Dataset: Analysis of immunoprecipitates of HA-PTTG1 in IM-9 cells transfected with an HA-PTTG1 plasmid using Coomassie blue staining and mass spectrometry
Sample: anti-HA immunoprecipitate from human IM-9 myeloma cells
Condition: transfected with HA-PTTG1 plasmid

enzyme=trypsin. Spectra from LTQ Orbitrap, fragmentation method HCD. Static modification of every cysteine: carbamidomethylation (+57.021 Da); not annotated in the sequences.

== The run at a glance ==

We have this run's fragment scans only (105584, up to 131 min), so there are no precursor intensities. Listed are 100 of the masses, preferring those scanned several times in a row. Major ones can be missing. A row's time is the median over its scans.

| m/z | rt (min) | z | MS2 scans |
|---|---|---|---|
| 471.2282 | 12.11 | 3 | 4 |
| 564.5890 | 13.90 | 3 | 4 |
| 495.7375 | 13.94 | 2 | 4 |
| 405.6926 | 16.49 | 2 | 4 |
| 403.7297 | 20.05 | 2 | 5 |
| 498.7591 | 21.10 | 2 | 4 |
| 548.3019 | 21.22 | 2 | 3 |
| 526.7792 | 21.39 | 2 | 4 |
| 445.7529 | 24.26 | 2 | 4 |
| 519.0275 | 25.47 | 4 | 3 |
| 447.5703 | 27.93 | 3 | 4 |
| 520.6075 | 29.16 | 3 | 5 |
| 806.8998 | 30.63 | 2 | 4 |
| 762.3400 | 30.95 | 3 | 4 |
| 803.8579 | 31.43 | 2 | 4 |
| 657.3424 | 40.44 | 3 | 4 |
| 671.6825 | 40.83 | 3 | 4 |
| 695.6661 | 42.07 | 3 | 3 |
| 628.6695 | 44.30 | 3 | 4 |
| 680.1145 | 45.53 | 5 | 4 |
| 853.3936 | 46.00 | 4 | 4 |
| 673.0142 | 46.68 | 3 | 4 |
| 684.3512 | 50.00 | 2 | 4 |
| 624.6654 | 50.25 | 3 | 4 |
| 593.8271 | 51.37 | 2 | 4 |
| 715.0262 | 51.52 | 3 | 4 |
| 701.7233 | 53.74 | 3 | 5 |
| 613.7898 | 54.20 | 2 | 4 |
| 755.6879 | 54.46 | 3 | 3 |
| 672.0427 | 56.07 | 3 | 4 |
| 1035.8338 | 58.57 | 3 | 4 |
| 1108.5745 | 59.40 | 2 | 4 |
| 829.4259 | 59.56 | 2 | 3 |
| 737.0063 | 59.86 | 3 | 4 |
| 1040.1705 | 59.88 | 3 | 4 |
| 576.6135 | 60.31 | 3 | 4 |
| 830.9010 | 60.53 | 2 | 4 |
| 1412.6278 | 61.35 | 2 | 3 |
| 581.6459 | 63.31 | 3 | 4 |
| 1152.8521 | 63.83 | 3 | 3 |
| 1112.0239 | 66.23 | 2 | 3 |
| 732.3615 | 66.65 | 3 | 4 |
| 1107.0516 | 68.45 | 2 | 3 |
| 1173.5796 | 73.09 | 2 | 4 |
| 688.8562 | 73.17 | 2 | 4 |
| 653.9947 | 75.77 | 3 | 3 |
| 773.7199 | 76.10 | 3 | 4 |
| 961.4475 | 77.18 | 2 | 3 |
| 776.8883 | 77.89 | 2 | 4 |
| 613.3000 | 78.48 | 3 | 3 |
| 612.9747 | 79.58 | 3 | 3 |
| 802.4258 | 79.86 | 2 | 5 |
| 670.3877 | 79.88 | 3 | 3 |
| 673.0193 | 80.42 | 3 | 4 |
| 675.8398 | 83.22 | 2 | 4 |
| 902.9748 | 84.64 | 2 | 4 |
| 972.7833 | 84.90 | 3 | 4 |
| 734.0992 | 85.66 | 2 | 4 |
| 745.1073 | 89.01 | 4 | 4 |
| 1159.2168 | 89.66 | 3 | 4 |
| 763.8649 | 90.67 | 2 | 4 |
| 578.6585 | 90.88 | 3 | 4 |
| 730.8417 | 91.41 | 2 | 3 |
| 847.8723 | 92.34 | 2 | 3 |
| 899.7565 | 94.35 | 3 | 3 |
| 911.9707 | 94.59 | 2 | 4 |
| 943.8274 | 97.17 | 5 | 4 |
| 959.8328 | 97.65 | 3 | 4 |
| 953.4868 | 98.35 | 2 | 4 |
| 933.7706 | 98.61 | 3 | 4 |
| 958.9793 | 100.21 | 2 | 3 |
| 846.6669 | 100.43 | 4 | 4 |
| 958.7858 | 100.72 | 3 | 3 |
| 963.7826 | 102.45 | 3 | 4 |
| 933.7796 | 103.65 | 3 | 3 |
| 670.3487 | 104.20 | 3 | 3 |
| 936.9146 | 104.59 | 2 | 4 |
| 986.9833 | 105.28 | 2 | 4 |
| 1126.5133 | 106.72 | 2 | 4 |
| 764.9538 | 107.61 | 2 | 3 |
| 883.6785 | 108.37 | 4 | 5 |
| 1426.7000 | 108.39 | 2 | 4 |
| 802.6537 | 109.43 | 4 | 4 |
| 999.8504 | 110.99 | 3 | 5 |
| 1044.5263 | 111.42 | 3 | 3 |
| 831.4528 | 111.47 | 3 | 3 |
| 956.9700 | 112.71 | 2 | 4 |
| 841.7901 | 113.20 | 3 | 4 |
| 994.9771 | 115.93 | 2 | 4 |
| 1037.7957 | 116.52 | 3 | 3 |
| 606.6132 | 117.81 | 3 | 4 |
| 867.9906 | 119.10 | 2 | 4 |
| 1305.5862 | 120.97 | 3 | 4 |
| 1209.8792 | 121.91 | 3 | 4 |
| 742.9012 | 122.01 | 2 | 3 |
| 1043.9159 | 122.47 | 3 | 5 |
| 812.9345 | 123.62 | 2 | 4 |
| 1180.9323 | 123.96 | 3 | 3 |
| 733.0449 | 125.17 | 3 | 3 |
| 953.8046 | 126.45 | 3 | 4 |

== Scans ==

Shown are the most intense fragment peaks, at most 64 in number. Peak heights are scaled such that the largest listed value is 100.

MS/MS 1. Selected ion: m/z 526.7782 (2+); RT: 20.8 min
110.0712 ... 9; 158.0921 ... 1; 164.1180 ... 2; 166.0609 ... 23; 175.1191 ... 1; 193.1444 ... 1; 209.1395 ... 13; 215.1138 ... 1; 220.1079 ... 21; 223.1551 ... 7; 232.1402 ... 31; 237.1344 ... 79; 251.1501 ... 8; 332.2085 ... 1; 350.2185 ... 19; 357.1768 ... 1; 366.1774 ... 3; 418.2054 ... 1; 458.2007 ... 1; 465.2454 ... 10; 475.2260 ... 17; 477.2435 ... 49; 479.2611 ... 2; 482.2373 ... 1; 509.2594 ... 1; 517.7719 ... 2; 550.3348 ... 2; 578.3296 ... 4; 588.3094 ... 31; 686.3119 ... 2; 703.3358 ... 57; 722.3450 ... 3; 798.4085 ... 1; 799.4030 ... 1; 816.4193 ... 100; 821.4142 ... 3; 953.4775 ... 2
Proposed peptides:
- VHIDIGADGR, probability 99%
From: Heterogeneous nuclear ribonucleoprotein H3 (HNRNPH3, P31942)
Fragment matches:
* 110.0712 = imm H
* 158.0921 = y1-17
* 175.1191 = y1
* 209.1395 = a2
* 215.1138 = y2-17
* 223.1551 = int(HI-28)
* 232.1402 = y2
* 237.1344 = b2
* 251.1501 = int(HI)
* 332.2085 = b3-18
* 350.2185 = b3
* 357.1768 = int(DIGA)
* 366.1774 = int(HID)
* 418.2054 = y4
* 458.2007 = y5-17
* 465.2454 = b4
* 475.2260 = y5
* 477.2435 = y9^2
* 479.2611 = int(HIDI)
* 517.7719 = precursor-18^2
* 550.3348 = a5
* 578.3296 = b5
* 588.3094 = y6
* 686.3119 = y7-17
* 703.3358 = y7
* 798.4085 = y8-18
* 816.4193 = y8
* 821.4142 = b8
* 953.4775 = y9

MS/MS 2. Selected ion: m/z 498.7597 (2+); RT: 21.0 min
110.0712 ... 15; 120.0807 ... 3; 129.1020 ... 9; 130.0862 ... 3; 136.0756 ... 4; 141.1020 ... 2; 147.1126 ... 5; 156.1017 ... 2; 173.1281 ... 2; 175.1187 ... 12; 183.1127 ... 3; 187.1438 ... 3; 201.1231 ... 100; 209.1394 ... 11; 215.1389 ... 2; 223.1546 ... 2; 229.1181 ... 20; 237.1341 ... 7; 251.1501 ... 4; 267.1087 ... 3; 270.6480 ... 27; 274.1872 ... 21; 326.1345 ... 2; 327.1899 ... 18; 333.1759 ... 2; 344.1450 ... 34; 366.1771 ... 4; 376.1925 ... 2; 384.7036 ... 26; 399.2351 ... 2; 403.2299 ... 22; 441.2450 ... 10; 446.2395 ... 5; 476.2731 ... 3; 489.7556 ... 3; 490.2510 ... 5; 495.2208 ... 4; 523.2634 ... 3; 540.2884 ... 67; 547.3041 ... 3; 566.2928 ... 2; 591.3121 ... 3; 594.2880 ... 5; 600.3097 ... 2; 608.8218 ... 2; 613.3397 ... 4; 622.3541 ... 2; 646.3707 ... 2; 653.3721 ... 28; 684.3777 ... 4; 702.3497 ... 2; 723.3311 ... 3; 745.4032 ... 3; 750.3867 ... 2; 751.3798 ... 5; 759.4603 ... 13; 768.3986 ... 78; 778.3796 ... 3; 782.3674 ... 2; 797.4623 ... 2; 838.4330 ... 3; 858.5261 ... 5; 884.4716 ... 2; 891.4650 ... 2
Proposed peptides:
- DIDIHEVR, probability 99%
From: Heterogeneous nuclear ribonucleoprotein U (HNRNPU, Q00839)
Fragment matches:
* 110.0712 = imm H
* 175.1187 = y1
* 201.1231 = a2
* 223.1546 = int(IH-28)
* 229.1181 = b2
* 251.1501 = int(IH)
* 267.1087 = int(HE)
* 270.6480 = y4^2
* 274.1872 = y2
* 326.1345 = b3-18
* 327.1899 = y5^2
* 344.1450 = b3
* 366.1771 = int(DIH)
* 376.1925 = y6-17^2
* 384.7036 = y6^2
* 403.2299 = y3
* 441.2450 = y7^2
* 489.7556 = precursor-18^2
* 495.2208 = int(DIHE)
* 523.2634 = y4-17
* 540.2884 = y4
* 566.2928 = a5
* 594.2880 = b5
* 653.3721 = y5
* 723.3311 = b6
* 750.3867 = y6-18
* 751.3798 = y6-17
* 768.3986 = y6

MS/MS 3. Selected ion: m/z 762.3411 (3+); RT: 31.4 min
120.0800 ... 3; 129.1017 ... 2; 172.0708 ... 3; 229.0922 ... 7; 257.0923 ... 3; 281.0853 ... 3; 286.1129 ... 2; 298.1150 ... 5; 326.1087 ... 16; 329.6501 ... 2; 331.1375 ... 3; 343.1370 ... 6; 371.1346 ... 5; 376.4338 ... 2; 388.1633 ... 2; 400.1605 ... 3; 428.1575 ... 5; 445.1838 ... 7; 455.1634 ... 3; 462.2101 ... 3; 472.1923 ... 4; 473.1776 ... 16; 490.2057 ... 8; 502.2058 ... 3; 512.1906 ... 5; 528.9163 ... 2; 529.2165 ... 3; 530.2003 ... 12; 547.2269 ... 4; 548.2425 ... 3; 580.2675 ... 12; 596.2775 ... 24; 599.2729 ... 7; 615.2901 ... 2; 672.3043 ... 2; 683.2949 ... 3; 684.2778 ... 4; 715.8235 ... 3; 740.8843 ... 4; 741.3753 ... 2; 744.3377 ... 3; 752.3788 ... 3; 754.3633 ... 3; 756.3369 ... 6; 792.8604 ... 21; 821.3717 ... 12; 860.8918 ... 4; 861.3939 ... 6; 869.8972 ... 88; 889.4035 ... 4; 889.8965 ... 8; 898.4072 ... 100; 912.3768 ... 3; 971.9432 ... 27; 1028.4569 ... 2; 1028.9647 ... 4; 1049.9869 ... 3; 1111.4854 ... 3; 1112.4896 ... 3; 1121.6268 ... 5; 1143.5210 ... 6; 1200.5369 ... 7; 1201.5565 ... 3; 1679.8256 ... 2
Proposed peptides:
- GGGGNFGPGPGSNFR[Methyl]GGSDGYGSGR, probability 85%
- another sequence or form, probability 15%
From: Heterogeneous nuclear ribonucleoproteins A2/B1 (HNRNPA2B1, P22626)
Fragment matches:
* 120.0800 = imm F
* 172.0708 = b3
* 229.0922 = b4
* 286.1129 = int(GGGN)
* 326.1087 = b5-17
* 343.1370 = b5
* 462.2101 = a6
* 472.1923 = b6-18
* 473.1776 = b6-17
* 490.2057 = b6
* 529.2165 = b7-18
* 530.2003 = b7-17
* 547.2269 = b7
* 596.2775 = y6
* 615.2901 = y12^2
* 672.3043 = y13^2
* 683.2949 = b9-18
* 684.2778 = b9-17
* 715.8235 = b16^2
* 744.3377 = b17^2
* 756.3369 = precursor-18^3
* 792.8604 = y16^2
* 821.3717 = y17^2
* 860.8918 = y18-18^2
* 861.3939 = y18-17^2
* 869.8972 = y18^2
* 889.4035 = y19-18^2
* 889.8965 = y19-17^2
* 898.4072 = y19^2
* 912.3768 = y10
* 971.9432 = y20^2
* 1028.9647 = y21^2

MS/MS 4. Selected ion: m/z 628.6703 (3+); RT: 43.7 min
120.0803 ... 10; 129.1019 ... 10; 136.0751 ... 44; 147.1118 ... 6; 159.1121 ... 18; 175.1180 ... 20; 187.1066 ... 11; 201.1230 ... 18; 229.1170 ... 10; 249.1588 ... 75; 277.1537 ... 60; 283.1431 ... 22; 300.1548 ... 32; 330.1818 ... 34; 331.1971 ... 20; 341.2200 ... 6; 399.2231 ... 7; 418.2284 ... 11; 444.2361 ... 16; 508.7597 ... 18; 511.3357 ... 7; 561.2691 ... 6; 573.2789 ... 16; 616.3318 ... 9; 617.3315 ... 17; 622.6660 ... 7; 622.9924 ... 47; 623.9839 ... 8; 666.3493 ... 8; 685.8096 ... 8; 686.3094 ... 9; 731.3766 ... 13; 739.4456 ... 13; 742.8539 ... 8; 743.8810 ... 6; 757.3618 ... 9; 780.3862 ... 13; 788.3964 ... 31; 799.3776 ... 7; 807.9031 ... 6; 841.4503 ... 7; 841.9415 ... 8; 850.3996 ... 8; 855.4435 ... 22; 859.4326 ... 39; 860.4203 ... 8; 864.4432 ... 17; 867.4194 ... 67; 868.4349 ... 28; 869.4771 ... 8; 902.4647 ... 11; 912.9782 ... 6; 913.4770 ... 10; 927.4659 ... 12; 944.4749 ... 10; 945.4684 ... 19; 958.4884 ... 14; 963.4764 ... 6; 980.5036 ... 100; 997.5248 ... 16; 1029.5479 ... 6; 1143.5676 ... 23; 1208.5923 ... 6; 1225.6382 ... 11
Proposed peptides:
- RIQLVEEELDRAQER, probability 99%
From: Tropomyosin alpha-4 chain (TPM4, P67936) (or a close relative)
Fragment matches:
* 175.1180 = y1
* 330.1818 = y5^2
* 341.2200 = int(QLV)
* 444.2361 = y7^2
* 508.7597 = y8^2
* 511.3357 = b4
* 573.2789 = y9^2
* 622.6660 = precursor-18^3
* 622.9924 = precursor-17^3
* 739.4456 = b6
* 743.8810 = y12^2
* 757.3618 = y6-17
* 807.9031 = y13^2
* 855.4435 = b14^2
* 864.4432 = y14^2
* 980.5036 = b8-17
* 997.5248 = b8
* 1225.6382 = b10
Likely co-fragmented peptide: IYISNTFSPSK, charge 2, m/z 628.83; its peaks: y1 147.1118, b2 277.1537, y3 331.1971, y4 418.2284, y7 780.3862, y8 867.4194, y10 1143.5676

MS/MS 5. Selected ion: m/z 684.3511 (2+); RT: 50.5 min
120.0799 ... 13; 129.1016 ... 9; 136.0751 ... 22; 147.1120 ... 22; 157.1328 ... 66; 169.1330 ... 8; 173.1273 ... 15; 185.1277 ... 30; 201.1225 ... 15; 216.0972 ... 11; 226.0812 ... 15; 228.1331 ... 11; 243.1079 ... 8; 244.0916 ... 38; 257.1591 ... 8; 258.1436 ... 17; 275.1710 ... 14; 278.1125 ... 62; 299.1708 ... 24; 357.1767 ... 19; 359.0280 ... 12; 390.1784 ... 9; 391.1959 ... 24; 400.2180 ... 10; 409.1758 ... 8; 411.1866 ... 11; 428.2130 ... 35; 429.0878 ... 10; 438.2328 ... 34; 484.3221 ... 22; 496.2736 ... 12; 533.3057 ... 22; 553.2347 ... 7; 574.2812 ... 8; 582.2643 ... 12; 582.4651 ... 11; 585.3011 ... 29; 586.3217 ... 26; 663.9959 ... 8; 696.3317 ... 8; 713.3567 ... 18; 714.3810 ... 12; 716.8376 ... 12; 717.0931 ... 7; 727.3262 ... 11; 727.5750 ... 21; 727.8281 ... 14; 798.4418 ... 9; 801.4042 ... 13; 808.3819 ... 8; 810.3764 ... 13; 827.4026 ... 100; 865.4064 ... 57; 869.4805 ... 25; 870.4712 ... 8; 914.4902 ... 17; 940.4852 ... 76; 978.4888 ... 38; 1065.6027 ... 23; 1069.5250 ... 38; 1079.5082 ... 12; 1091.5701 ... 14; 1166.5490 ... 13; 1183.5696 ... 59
Proposed peptides:
- ALNEINQFYQK, probability 99%
From: Alpha-S2-casein (CSN1S2, P02663, Bos taurus), a common contaminant
Fragment matches:
* 120.0799 = imm F
* 129.1016 = y1-18
* 136.0751 = imm Y
* 147.1120 = y1
* 157.1328 = a2
* 185.1277 = b2
* 216.0972 = int(NE-28)
* 226.0812 = int(NE-18)
* 228.1331 = int(LN)
* 243.1079 = int(NQ)
* 244.0916 = int(NE)
* 257.1591 = y2-18
* 258.1436 = y2-17
* 275.1710 = y2
* 299.1708 = b3
* 357.1767 = int(LNE)
* 390.1784 = int(NQF)
* 400.2180 = a4
* 411.1866 = b4-17
* 428.2130 = b4
* 438.2328 = y3
* 553.2347 = int(NQFY)
* 585.3011 = y4
* 696.3317 = y5-17
* 713.3567 = y5
* 810.3764 = y6-17
* 827.4026 = y6
* 940.4852 = y7
* 1069.5250 = y8
* 1166.5490 = y9-17
* 1183.5696 = y9

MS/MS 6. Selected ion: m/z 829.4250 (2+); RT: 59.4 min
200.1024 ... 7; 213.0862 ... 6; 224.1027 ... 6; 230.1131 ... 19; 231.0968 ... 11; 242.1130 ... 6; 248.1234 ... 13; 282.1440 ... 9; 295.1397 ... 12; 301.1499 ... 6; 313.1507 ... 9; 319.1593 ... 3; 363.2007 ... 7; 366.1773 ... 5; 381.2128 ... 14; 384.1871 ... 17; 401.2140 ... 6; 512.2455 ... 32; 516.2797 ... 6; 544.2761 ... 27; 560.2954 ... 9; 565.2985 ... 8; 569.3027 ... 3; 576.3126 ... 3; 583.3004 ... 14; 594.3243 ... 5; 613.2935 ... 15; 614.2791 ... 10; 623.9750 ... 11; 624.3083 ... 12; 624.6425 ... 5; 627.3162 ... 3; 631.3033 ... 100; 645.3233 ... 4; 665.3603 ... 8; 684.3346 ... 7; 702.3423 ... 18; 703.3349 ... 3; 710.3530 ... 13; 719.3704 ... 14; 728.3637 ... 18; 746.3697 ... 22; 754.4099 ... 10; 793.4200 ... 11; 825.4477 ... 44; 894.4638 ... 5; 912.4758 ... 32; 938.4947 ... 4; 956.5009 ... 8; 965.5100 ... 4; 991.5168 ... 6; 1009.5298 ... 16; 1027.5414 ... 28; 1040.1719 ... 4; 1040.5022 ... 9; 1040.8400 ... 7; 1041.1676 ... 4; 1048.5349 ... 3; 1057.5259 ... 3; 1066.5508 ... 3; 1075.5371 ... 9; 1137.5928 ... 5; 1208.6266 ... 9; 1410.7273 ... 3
Proposed peptides:
- TTPPSVYPLAPGSAAQT, probability 90%
Fragment matches:
* 200.1024 = int(AQ)
* 224.1027 = int(PGS-18)
* 230.1131 = y2-18
* 231.0968 = y2-17
* 242.1130 = int(PGS)
* 248.1234 = y2
* 282.1440 = b3-18
* 301.1499 = y3-18
* 313.1507 = int(APGS)
* 319.1593 = y3
* 381.2128 = int(PPSV)
* 384.1871 = int(PGSAA)
* 512.2455 = int(PGSAAQ)
* 544.2761 = int(PPSVY)
* 565.2985 = b6-18
* 613.2935 = y7-18
* 614.2791 = y7-17
* 631.3033 = y7
* 684.3346 = y8-18
* 702.3423 = y8
* 728.3637 = b7-18
* 746.3697 = b7
* 894.4638 = y10-18
* 912.4758 = y10
* 938.4947 = b9-18
* 956.5009 = b9
* 1009.5298 = b10-18
* 1027.5414 = b10
* 1057.5259 = y11-18
* 1075.5371 = y11
* 1410.7273 = b15

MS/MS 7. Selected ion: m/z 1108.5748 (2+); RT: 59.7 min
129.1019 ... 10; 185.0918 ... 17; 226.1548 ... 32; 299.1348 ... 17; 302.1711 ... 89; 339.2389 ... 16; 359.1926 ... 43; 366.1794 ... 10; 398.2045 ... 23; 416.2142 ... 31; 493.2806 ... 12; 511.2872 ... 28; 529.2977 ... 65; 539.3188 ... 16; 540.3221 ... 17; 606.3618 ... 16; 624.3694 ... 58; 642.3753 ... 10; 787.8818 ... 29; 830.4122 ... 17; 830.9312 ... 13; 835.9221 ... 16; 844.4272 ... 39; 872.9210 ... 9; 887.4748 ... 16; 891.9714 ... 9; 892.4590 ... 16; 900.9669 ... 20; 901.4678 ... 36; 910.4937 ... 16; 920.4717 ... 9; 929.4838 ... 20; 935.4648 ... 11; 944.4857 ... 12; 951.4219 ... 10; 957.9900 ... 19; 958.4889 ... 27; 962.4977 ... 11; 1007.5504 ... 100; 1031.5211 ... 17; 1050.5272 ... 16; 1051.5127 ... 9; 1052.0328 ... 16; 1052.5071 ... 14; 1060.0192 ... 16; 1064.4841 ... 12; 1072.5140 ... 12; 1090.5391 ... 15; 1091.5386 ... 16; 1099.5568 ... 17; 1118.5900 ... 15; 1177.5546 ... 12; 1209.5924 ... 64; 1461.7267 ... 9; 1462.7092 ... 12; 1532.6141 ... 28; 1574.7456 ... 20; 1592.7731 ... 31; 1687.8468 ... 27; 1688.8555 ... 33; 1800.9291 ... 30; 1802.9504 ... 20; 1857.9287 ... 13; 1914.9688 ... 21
Proposed peptides:
- IPKPSTPPGSSCPPGNILGGPSV, probability 90%
Fragment matches:
* 185.0918 = int(PS)
* 226.1548 = int(PK)
* 299.1348 = int(GGPS)
* 302.1711 = y3
* 339.2389 = b3
* 359.1926 = y4
* 366.1794 = int(PPGN)
* 398.2045 = y5-18
* 416.2142 = y5
* 511.2872 = y6-18
* 529.2977 = y6
* 606.3618 = b6-18
* 624.3694 = b6
* 642.3753 = y7
* 787.8818 = b16^2
* 844.4272 = b17^2
* 891.9714 = b18-18^2
* 892.4590 = b18-17^2
* 900.9669 = b18^2
* 901.4678 = b18^2 iso1
* 910.4937 = y10
* 920.4717 = b19-18^2
* 929.4838 = b19^2
* 957.9900 = b20^2
* 958.4889 = b20^2 iso1
* 1007.5504 = y11
* 1052.0328 = y22^2
* 1099.5568 = precursor-18^2
* 1209.5924 = b12
* 1592.7731 = y17
* 1687.8468 = b17
* 1688.8555 = b17 iso1
* 1800.9291 = b18
* 1914.9688 = b20

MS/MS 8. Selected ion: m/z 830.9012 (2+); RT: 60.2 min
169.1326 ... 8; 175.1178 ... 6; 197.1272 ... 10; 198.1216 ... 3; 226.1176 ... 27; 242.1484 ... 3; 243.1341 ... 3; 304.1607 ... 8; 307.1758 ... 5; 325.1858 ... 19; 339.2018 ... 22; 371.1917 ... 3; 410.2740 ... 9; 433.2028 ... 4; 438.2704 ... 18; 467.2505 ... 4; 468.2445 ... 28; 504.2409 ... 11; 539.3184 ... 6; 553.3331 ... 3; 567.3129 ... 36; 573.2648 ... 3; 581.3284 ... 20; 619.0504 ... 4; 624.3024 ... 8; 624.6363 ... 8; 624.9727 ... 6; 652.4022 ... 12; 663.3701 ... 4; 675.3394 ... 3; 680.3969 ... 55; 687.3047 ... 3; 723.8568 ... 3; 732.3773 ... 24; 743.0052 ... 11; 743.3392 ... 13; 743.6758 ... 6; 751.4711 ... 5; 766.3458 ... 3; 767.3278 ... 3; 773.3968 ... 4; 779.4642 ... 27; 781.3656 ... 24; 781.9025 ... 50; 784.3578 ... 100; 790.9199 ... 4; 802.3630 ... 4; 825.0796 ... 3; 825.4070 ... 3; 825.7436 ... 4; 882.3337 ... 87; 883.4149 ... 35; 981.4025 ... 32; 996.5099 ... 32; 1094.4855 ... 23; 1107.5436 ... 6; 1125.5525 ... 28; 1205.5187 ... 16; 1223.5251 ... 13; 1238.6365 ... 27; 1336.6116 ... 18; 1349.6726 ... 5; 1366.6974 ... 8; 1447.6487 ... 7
Proposed peptides:
- VPQLEIVPNS[Phospho]AEER, probability 98%
From: Alpha-S1-casein (CSN1S1, P02662, Bos taurus), a common contaminant
Fragment matches:
* 169.1326 = a2
* 175.1178 = y1
* 197.1272 = b2
* 198.1216 = int(PQ-28)
* 226.1176 = int(PQ)
* 242.1484 = int(QL)
* 243.1341 = int(LE)
* 304.1607 = y2
* 307.1758 = b3-18
* 325.1858 = b3
* 339.2018 = int(PQL)
* 371.1917 = int(QLE)
* 410.2740 = a4
* 433.2028 = y3
* 438.2704 = b4
* 468.2445 = int(PQLE)
* 504.2409 = y4
* 539.3184 = a5
* 567.3129 = b5
* 573.2648 = y5-98
* 581.3284 = int(PQLEI)
* 652.4022 = a6
* 663.3701 = b6-17
* 680.3969 = b6
* 687.3047 = y6-98
* 732.3773 = y13-98^2
* 751.4711 = a7
* 779.4642 = b7
* 781.3656 = y13^2
* 784.3578 = y7-98
* 882.3337 = y7
* 981.4025 = y8
* 996.5099 = y9-98
* 1094.4855 = y9
* 1125.5525 = y10-98
* 1205.5187 = y10-18
* 1223.5251 = y10
* 1238.6365 = y11-98
* 1336.6116 = y11
* 1366.6974 = y12-98
* 1447.6487 = y12-17

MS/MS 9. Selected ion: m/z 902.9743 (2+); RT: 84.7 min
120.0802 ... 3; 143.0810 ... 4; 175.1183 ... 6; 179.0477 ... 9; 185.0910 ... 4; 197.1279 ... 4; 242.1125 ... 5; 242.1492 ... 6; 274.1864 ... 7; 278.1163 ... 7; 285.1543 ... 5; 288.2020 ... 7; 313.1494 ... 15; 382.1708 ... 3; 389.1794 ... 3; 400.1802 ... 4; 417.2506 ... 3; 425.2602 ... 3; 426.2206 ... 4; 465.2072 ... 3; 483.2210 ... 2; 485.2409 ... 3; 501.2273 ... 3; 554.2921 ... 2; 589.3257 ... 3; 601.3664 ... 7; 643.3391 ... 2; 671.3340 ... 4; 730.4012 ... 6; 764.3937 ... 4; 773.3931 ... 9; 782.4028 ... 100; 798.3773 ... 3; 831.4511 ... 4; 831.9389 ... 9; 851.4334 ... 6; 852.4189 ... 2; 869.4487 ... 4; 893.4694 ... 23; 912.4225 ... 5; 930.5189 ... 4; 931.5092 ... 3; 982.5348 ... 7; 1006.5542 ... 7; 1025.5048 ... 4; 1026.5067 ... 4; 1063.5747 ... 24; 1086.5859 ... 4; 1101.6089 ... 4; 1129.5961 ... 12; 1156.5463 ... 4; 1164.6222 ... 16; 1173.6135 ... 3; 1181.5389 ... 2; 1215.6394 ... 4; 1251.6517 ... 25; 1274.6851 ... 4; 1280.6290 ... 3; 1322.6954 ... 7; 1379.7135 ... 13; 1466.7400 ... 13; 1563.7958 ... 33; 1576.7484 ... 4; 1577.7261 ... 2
Proposed peptides:
- AAVPSGASTGIYEALELR, probability 99%
From: Alpha-enolase (ENO1, P06733) (or a close relative)
Fragment matches:
* 143.0810 = b2
* 175.1183 = y1
* 185.0910 = int(PS)
* 197.1279 = int(VP)
* 242.1125 = int(PSG)
* 242.1492 = b3
* 288.2020 = y2
* 313.1494 = int(PSGA)
* 400.1802 = int(PSGAS)
* 501.2273 = int(PSGAST)
* 554.2921 = b7
* 601.3664 = y5
* 730.4012 = y6
* 773.3931 = y15-18^2
* 782.4028 = y15^2
* 831.9389 = y16^2
* 893.4694 = y7
* 1006.5542 = y8
* 1063.5747 = y9
* 1164.6222 = y10
* 1251.6517 = y11
* 1322.6954 = y12
* 1379.7135 = y13
* 1466.7400 = y14
* 1563.7958 = y15

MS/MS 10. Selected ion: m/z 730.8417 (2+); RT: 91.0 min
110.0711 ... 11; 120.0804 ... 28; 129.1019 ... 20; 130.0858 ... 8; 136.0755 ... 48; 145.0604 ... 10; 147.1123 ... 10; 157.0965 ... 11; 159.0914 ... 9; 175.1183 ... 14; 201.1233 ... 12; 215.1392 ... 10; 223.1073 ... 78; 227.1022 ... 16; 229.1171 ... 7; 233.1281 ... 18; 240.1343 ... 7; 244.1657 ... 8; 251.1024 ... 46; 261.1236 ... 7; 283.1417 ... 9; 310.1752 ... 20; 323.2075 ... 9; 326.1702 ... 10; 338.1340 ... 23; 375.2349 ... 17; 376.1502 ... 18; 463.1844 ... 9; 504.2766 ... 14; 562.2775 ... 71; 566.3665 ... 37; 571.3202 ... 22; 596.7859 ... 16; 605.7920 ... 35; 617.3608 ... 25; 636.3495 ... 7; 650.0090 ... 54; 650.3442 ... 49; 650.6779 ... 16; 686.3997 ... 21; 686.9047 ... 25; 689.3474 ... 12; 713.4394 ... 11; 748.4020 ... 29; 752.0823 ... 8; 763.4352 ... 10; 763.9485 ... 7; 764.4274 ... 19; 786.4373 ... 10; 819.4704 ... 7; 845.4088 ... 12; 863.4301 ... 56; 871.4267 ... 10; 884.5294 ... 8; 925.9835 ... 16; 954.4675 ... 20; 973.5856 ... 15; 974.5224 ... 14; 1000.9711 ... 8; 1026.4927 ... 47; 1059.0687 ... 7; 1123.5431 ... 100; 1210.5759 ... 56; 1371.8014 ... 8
Proposed peptides:
- SYSPYDMLESIR, probability 99%
From: Annexin A2 (ANXA2, P07355) (or a close relative)
Fragment matches:
* 136.0755 = imm Y
* 175.1183 = y1
* 201.1233 = int(SI)
* 223.1073 = a2
* 233.1281 = int(PY-28)
* 251.1024 = b2
* 261.1236 = int(PY)
* 338.1340 = b3
* 375.2349 = y3
* 376.1502 = int(PYD)
* 463.1844 = int(SPYD)
* 504.2766 = y4
* 562.2775 = y9^2
* 596.7859 = y10-18^2
* 605.7920 = y10^2
* 617.3608 = y5
* 748.4020 = y6
* 863.4301 = y7
* 1026.4927 = y8
* 1123.5431 = y9
* 1210.5759 = y10

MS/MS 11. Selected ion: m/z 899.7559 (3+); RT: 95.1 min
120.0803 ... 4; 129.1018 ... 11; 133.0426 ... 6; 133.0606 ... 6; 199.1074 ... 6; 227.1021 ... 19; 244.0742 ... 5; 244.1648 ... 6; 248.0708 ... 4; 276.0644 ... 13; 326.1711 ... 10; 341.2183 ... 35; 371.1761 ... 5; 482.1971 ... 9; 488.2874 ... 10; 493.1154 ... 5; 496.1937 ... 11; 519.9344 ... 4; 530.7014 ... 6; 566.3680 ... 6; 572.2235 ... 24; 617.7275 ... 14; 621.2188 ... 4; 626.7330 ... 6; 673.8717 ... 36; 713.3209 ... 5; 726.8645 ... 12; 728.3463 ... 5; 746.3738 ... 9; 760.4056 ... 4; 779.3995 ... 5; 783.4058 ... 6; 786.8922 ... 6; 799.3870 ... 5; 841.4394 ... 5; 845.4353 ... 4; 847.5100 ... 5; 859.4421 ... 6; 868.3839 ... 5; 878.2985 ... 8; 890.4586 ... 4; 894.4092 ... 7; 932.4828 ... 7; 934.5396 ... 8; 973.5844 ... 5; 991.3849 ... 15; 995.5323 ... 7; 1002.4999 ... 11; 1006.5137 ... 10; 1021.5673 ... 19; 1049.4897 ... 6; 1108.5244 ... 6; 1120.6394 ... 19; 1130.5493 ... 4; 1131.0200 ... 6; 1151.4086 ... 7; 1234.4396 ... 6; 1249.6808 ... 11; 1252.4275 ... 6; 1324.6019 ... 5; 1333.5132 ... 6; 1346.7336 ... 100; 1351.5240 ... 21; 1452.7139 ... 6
Proposed peptides:
- DCGCKPCICTVPEVSSVFIFPPK, probability 99%
Fragment matches:
* 120.0803 = imm F
* 129.1018 = y1-18
* 133.0426 = imm C(cam)
* 199.1074 = int(PE-28)
* 227.1021 = int(PE)
* 244.1648 = y2
* 248.0708 = a2
* 276.0644 = b2
* 326.1711 = int(VPE)
* 341.2183 = y3
* 371.1761 = int(PCI)
* 488.2874 = y4
* 493.1154 = b4
* 496.1937 = b8^2
* 617.7275 = b10-18^2
* 626.7330 = b10^2
* 673.8717 = y12^2
* 845.4353 = y15-17^2
* 847.5100 = y7
* 878.2985 = b7
* 934.5396 = y8
* 991.3849 = b8
* 1021.5673 = y9
* 1120.6394 = y10
* 1151.4086 = b9
* 1234.4396 = b10-18
* 1249.6808 = y11
* 1333.5132 = b11-18
* 1346.7336 = y12
* 1351.5240 = b11

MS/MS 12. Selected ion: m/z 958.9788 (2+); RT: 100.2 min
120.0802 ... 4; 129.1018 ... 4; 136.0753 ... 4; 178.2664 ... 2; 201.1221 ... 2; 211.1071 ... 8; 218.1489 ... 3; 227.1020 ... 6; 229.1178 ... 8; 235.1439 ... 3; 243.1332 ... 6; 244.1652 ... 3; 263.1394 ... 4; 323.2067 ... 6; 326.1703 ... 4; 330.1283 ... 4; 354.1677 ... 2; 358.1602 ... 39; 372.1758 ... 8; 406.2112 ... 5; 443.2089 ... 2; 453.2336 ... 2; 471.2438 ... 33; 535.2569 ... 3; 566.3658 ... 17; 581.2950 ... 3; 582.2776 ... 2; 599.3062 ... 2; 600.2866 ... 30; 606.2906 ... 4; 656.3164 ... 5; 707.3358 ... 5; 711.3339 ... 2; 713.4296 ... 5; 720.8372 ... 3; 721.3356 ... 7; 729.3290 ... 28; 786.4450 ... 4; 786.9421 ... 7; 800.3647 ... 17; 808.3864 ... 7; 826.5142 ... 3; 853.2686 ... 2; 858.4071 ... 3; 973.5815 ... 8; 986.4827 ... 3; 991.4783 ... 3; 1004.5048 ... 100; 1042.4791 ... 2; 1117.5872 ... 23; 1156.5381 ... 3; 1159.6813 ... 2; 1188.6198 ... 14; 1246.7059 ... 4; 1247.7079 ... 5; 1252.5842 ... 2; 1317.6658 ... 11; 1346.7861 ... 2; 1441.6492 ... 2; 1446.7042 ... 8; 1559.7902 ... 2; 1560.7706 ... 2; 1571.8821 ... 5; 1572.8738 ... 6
Proposed peptides:
- [Acetyl]-SVELEEALPVTTAEGMAK, probability 99%
From: Histone H1.10 (H1-10, Q92522)
Fragment matches:
* 129.1018 = y1-18
* 201.1221 = a2
* 211.1071 = b2-18
* 218.1489 = y2
* 229.1178 = b2
* 243.1332 = int(EL)
* 330.1283 = int(EEA)
* 354.1677 = int(ELE-18)
* 358.1602 = b3
* 372.1758 = int(ELE)
* 406.2112 = y4
* 443.2089 = int(LEEA)
* 453.2336 = b4-18
* 471.2438 = b4
* 535.2569 = y5
* 582.2776 = b5-18
* 599.3062 = int(PVTTAE)
* 600.2866 = b5
* 606.2906 = y6
* 707.3358 = y7
* 729.3290 = b6
* 800.3647 = b7
* 808.3864 = y8
* 1004.5048 = y10
* 1117.5872 = y11
* 1188.6198 = y12
* 1317.6658 = y13
* 1446.7042 = y14
* 1559.7902 = y15

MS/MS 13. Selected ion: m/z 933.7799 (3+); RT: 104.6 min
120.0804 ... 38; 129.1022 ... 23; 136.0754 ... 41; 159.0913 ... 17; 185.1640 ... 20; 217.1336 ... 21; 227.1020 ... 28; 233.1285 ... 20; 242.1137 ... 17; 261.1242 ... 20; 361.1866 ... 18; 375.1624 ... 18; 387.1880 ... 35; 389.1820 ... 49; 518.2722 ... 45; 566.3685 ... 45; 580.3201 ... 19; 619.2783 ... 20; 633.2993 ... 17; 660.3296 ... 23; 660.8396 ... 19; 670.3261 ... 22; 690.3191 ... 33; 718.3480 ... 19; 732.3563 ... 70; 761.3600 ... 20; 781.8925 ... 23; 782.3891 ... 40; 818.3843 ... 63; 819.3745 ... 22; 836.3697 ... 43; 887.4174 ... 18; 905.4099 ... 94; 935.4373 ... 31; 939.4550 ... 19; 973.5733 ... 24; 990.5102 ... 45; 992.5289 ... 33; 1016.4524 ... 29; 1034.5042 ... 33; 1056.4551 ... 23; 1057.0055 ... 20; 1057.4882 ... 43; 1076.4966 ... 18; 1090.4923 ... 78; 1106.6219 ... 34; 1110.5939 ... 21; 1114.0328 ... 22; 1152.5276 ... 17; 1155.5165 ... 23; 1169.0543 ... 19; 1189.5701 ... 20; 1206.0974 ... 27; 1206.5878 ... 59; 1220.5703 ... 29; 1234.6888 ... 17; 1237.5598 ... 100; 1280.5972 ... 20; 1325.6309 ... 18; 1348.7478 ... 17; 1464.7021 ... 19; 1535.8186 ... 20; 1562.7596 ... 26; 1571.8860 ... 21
Proposed peptides:
- SGPFGQIFRPDNFVFGQSGAGN[Deamidated]NWAK, probability 95%
From: Tubulin beta chain (TUBB, P07437) (or a close relative)
Fragment matches:
* 120.0804 = imm F
* 129.1022 = y1-18
* 159.0913 = imm W
* 242.1137 = b3
* 361.1866 = a4
* 389.1820 = b4
* 518.2722 = y4
* 619.2783 = y12^2
* 633.2993 = y5
* 670.3261 = b7-17
* 690.3191 = y6
* 732.3563 = b13^2
* 761.3600 = y7
* 781.8925 = b14^2
* 782.3891 = b14^2 iso1
* 818.3843 = y8
* 905.4099 = y9
* 939.4550 = b17-17^2
* 990.5102 = b9
* 1016.4524 = y10-17
* 1057.0055 = y19^2
* 1090.4923 = y11
* 1169.0543 = y21-17^2
* 1237.5598 = y12
* 1562.7596 = b14

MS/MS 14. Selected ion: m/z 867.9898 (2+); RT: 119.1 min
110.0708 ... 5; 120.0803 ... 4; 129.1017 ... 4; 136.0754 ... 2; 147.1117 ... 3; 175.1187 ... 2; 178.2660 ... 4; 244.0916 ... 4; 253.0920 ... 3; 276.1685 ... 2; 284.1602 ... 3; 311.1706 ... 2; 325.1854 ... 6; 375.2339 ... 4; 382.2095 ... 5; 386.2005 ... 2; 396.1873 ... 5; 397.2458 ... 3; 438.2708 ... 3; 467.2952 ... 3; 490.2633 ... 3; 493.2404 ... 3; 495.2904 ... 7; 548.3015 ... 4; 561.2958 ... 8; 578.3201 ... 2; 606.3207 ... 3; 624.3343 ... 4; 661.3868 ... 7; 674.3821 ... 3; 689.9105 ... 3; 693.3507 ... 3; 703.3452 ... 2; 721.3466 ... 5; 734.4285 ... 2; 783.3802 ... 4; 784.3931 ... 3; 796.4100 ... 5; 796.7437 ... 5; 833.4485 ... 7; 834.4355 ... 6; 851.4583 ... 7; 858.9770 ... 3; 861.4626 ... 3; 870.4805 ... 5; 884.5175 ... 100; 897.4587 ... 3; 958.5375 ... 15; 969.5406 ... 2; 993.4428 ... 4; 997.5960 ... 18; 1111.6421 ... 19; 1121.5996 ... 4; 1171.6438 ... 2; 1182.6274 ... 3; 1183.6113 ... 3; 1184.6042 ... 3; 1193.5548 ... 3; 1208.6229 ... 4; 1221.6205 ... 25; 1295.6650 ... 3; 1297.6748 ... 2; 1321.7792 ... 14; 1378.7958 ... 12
Proposed peptides:
- EGGLGPLNIPLLADVTR, probability 99%
From: Peroxiredoxin-2 (PRDX2, P32119)
Fragment matches:
* 175.1187 = y1
* 244.0916 = b3
* 276.1685 = y2
* 325.1854 = int(PLN)
* 375.2339 = y3
* 382.2095 = int(GPLN)
* 396.1873 = b5-18
* 438.2708 = int(PLNI)
* 490.2633 = y4
* 493.2404 = b6-18
* 561.2958 = y5
* 606.3207 = b7-18
* 624.3343 = b7
* 661.3868 = y12^2
* 674.3821 = y6
* 689.9105 = y13^2
* 721.3466 = b8-17
* 833.4485 = b9-18
* 834.4355 = b9-17
* 851.4583 = b9
* 858.9770 = precursor-18^2
* 884.5175 = y8
* 997.5960 = y9
* 1111.6421 = y10
* 1321.7792 = y12
* 1378.7958 = y13

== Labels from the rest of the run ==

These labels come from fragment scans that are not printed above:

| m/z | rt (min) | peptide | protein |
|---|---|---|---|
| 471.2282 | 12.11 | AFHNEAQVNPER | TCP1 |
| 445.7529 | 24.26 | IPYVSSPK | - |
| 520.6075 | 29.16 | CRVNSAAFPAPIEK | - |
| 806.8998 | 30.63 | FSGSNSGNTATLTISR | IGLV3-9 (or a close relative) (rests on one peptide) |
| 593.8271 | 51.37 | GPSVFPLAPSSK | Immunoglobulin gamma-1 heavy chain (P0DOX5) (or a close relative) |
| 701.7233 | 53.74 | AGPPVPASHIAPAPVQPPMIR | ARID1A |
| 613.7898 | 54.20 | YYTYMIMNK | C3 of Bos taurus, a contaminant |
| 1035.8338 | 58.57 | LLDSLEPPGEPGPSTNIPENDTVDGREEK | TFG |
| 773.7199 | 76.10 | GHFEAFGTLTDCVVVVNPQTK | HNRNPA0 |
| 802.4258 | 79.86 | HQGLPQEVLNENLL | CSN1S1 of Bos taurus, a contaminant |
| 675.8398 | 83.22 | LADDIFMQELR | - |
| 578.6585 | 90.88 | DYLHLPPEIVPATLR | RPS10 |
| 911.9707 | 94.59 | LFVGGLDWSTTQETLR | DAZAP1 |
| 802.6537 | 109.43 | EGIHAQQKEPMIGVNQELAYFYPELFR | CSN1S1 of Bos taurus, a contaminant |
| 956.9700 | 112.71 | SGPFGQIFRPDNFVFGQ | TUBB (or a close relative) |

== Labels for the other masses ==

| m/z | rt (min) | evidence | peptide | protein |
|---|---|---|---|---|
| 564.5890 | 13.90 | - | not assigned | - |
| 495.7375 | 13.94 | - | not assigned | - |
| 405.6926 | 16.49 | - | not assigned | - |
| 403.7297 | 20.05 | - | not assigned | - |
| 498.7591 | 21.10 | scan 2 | DIDIHEVR | HNRNPU |
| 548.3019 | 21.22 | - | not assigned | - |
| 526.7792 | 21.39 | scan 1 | VHIDIGADGR | HNRNPH3 |
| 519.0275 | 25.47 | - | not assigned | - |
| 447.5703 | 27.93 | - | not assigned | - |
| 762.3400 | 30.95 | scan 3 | GGGGNFGPGPGSNFR[Methyl]GGSDGYGSGR | HNRNPA2B1 |
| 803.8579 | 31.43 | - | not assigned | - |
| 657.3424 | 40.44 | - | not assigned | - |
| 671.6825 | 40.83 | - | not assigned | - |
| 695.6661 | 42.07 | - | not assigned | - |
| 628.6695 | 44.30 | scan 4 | RIQLVEEELDRAQER | TPM4 (or a close relative) |
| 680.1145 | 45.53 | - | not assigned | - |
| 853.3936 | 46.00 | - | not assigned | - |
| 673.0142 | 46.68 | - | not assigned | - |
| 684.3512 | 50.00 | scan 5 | ALNEINQFYQK | CSN1S2 of Bos taurus, a contaminant |
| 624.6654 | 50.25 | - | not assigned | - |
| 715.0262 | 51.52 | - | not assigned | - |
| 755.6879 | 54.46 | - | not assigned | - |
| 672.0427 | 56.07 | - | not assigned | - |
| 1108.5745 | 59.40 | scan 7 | IPKPSTPPGSSCPPGNILGGPSV | - |
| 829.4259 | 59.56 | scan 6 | TTPPSVYPLAPGSAAQT | - |
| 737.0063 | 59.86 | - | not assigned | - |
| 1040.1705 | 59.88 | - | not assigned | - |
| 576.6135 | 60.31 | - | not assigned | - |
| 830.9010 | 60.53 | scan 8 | VPQLEIVPNS[Phospho]AEER | CSN1S1 of Bos taurus, a contaminant |
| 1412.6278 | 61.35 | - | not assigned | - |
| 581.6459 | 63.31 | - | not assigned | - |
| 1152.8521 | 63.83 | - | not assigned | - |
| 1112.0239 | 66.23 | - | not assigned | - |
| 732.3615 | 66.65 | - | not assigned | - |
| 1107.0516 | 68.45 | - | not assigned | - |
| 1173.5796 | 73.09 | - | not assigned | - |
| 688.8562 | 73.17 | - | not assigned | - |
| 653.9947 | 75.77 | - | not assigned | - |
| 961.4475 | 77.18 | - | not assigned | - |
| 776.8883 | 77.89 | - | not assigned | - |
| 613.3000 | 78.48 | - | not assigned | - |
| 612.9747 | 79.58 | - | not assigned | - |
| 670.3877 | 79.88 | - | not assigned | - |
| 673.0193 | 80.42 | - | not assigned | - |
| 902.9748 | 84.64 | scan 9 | AAVPSGASTGIYEALELR | ENO1 (or a close relative) |
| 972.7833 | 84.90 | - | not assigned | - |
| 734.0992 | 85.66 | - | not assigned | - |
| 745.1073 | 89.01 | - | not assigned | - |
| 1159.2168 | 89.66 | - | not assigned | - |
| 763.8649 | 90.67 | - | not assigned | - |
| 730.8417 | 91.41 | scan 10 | SYSPYDMLESIR | ANXA2 (or a close relative) |
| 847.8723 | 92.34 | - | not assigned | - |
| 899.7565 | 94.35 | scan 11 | DCGCKPCICTVPEVSSVFIFPPK | - |
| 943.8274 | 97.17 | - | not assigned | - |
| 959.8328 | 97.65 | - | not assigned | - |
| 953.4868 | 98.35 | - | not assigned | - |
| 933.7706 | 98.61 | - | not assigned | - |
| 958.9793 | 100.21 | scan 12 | [Acetyl]-SVELEEALPVTTAEGMAK | H1-10 |
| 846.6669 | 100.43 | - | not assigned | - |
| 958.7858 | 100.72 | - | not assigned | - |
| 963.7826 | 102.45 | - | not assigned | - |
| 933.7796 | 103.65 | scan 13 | SGPFGQIFRPDNFVFGQSGAGN[Deamidated]NWAK | TUBB (or a close relative) |
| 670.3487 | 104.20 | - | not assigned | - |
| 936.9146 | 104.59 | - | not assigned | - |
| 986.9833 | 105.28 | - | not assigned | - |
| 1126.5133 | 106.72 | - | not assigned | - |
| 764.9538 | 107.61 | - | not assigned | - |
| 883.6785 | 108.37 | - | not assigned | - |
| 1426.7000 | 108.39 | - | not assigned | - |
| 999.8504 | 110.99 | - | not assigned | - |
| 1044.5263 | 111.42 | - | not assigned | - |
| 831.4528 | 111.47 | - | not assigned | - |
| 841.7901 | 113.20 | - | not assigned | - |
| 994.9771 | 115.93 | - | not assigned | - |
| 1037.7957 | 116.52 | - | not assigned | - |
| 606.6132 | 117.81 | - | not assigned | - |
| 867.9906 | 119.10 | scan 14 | EGGLGPLNIPLLADVTR | PRDX2 |
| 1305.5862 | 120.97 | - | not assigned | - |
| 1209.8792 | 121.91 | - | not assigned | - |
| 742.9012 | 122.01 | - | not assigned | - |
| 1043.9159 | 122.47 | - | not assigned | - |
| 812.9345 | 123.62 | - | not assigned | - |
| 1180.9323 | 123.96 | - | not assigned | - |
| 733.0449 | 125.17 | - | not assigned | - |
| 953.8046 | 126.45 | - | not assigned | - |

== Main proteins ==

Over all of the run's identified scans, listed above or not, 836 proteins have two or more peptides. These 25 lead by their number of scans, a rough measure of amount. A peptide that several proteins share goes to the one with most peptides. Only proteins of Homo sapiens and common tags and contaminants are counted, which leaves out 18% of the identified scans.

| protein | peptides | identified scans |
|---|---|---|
| Trypsin (P00761, Sus scrofa), a common contaminant | 124 | 822 |
| Heterogeneous nuclear ribonucleoproteins A2/B1 (HNRNPA2B1, P22626) | 145 | 578 |
| Heterogeneous nuclear ribonucleoprotein A1 (HNRNPA1, P09651) | 114 | 482 |
| RNA-binding protein FUS (FUS, P35637) | 71 | 276 |
| Myosin-9 (MYH9, P35579) | 178 | 254 |
| Heterogeneous nuclear ribonucleoprotein A3 (HNRNPA3, P51991) | 80 | 187 |
| RNA-binding protein EWS (EWSR1, Q01844) | 44 | 168 |
| Spectrin alpha chain, non-erythrocytic 1 (SPTAN1, Q13813) | 124 | 139 |
| Actin, cytoplasmic 1 (ACTB, P60709) | 73 | 138 |
| Interleukin enhancer-binding factor 3 (ILF3, Q12906) | 75 | 117 |
| Protein TFG (TFG, Q92734) | 55 | 111 |
| Heterogeneous nuclear ribonucleoprotein U (HNRNPU, Q00839) | 83 | 108 |
| Keratin, type II cytoskeletal 1 (KRT1, P04264), a common contaminant | 64 | 103 |
| AT-rich interactive domain-containing protein 1A (ARID1A, O14497) | 77 | 102 |
| Heterogeneous nuclear ribonucleoprotein H (HNRNPH1, P31943) | 32 | 97 |
| Albumin (ALB, P02769, Bos taurus), a common contaminant | 66 | 96 |
| Myosin light polypeptide 6 (MYL6, P60660) | 26 | 95 |
| Alpha-S1-casein (CSN1S1, P02662, Bos taurus), a common contaminant | 43 | 90 |
| Heterogeneous nuclear ribonucleoprotein H3 (HNRNPH3, P31942) | 42 | 90 |
| Spectrin beta chain, non-erythrocytic 1 (SPTBN1, Q01082) | 78 | 87 |
| TATA-binding protein-associated factor 2N (TAF15, Q92804) | 43 | 83 |
| 60 kDa heat shock protein, mitochondrial (HSPD1, P10809) | 55 | 81 |
| Heterogeneous nuclear ribonucleoprotein U-like protein 1 (HNRNPUL1, Q9BUJ2) | 46 | 80 |
| Heterogeneous nuclear ribonucleoprotein D-like (HNRNPDL, O14979) | 45 | 80 |
| DAZ-associated protein 1 (DAZAP1, Q96EP5) | 31 | 80 |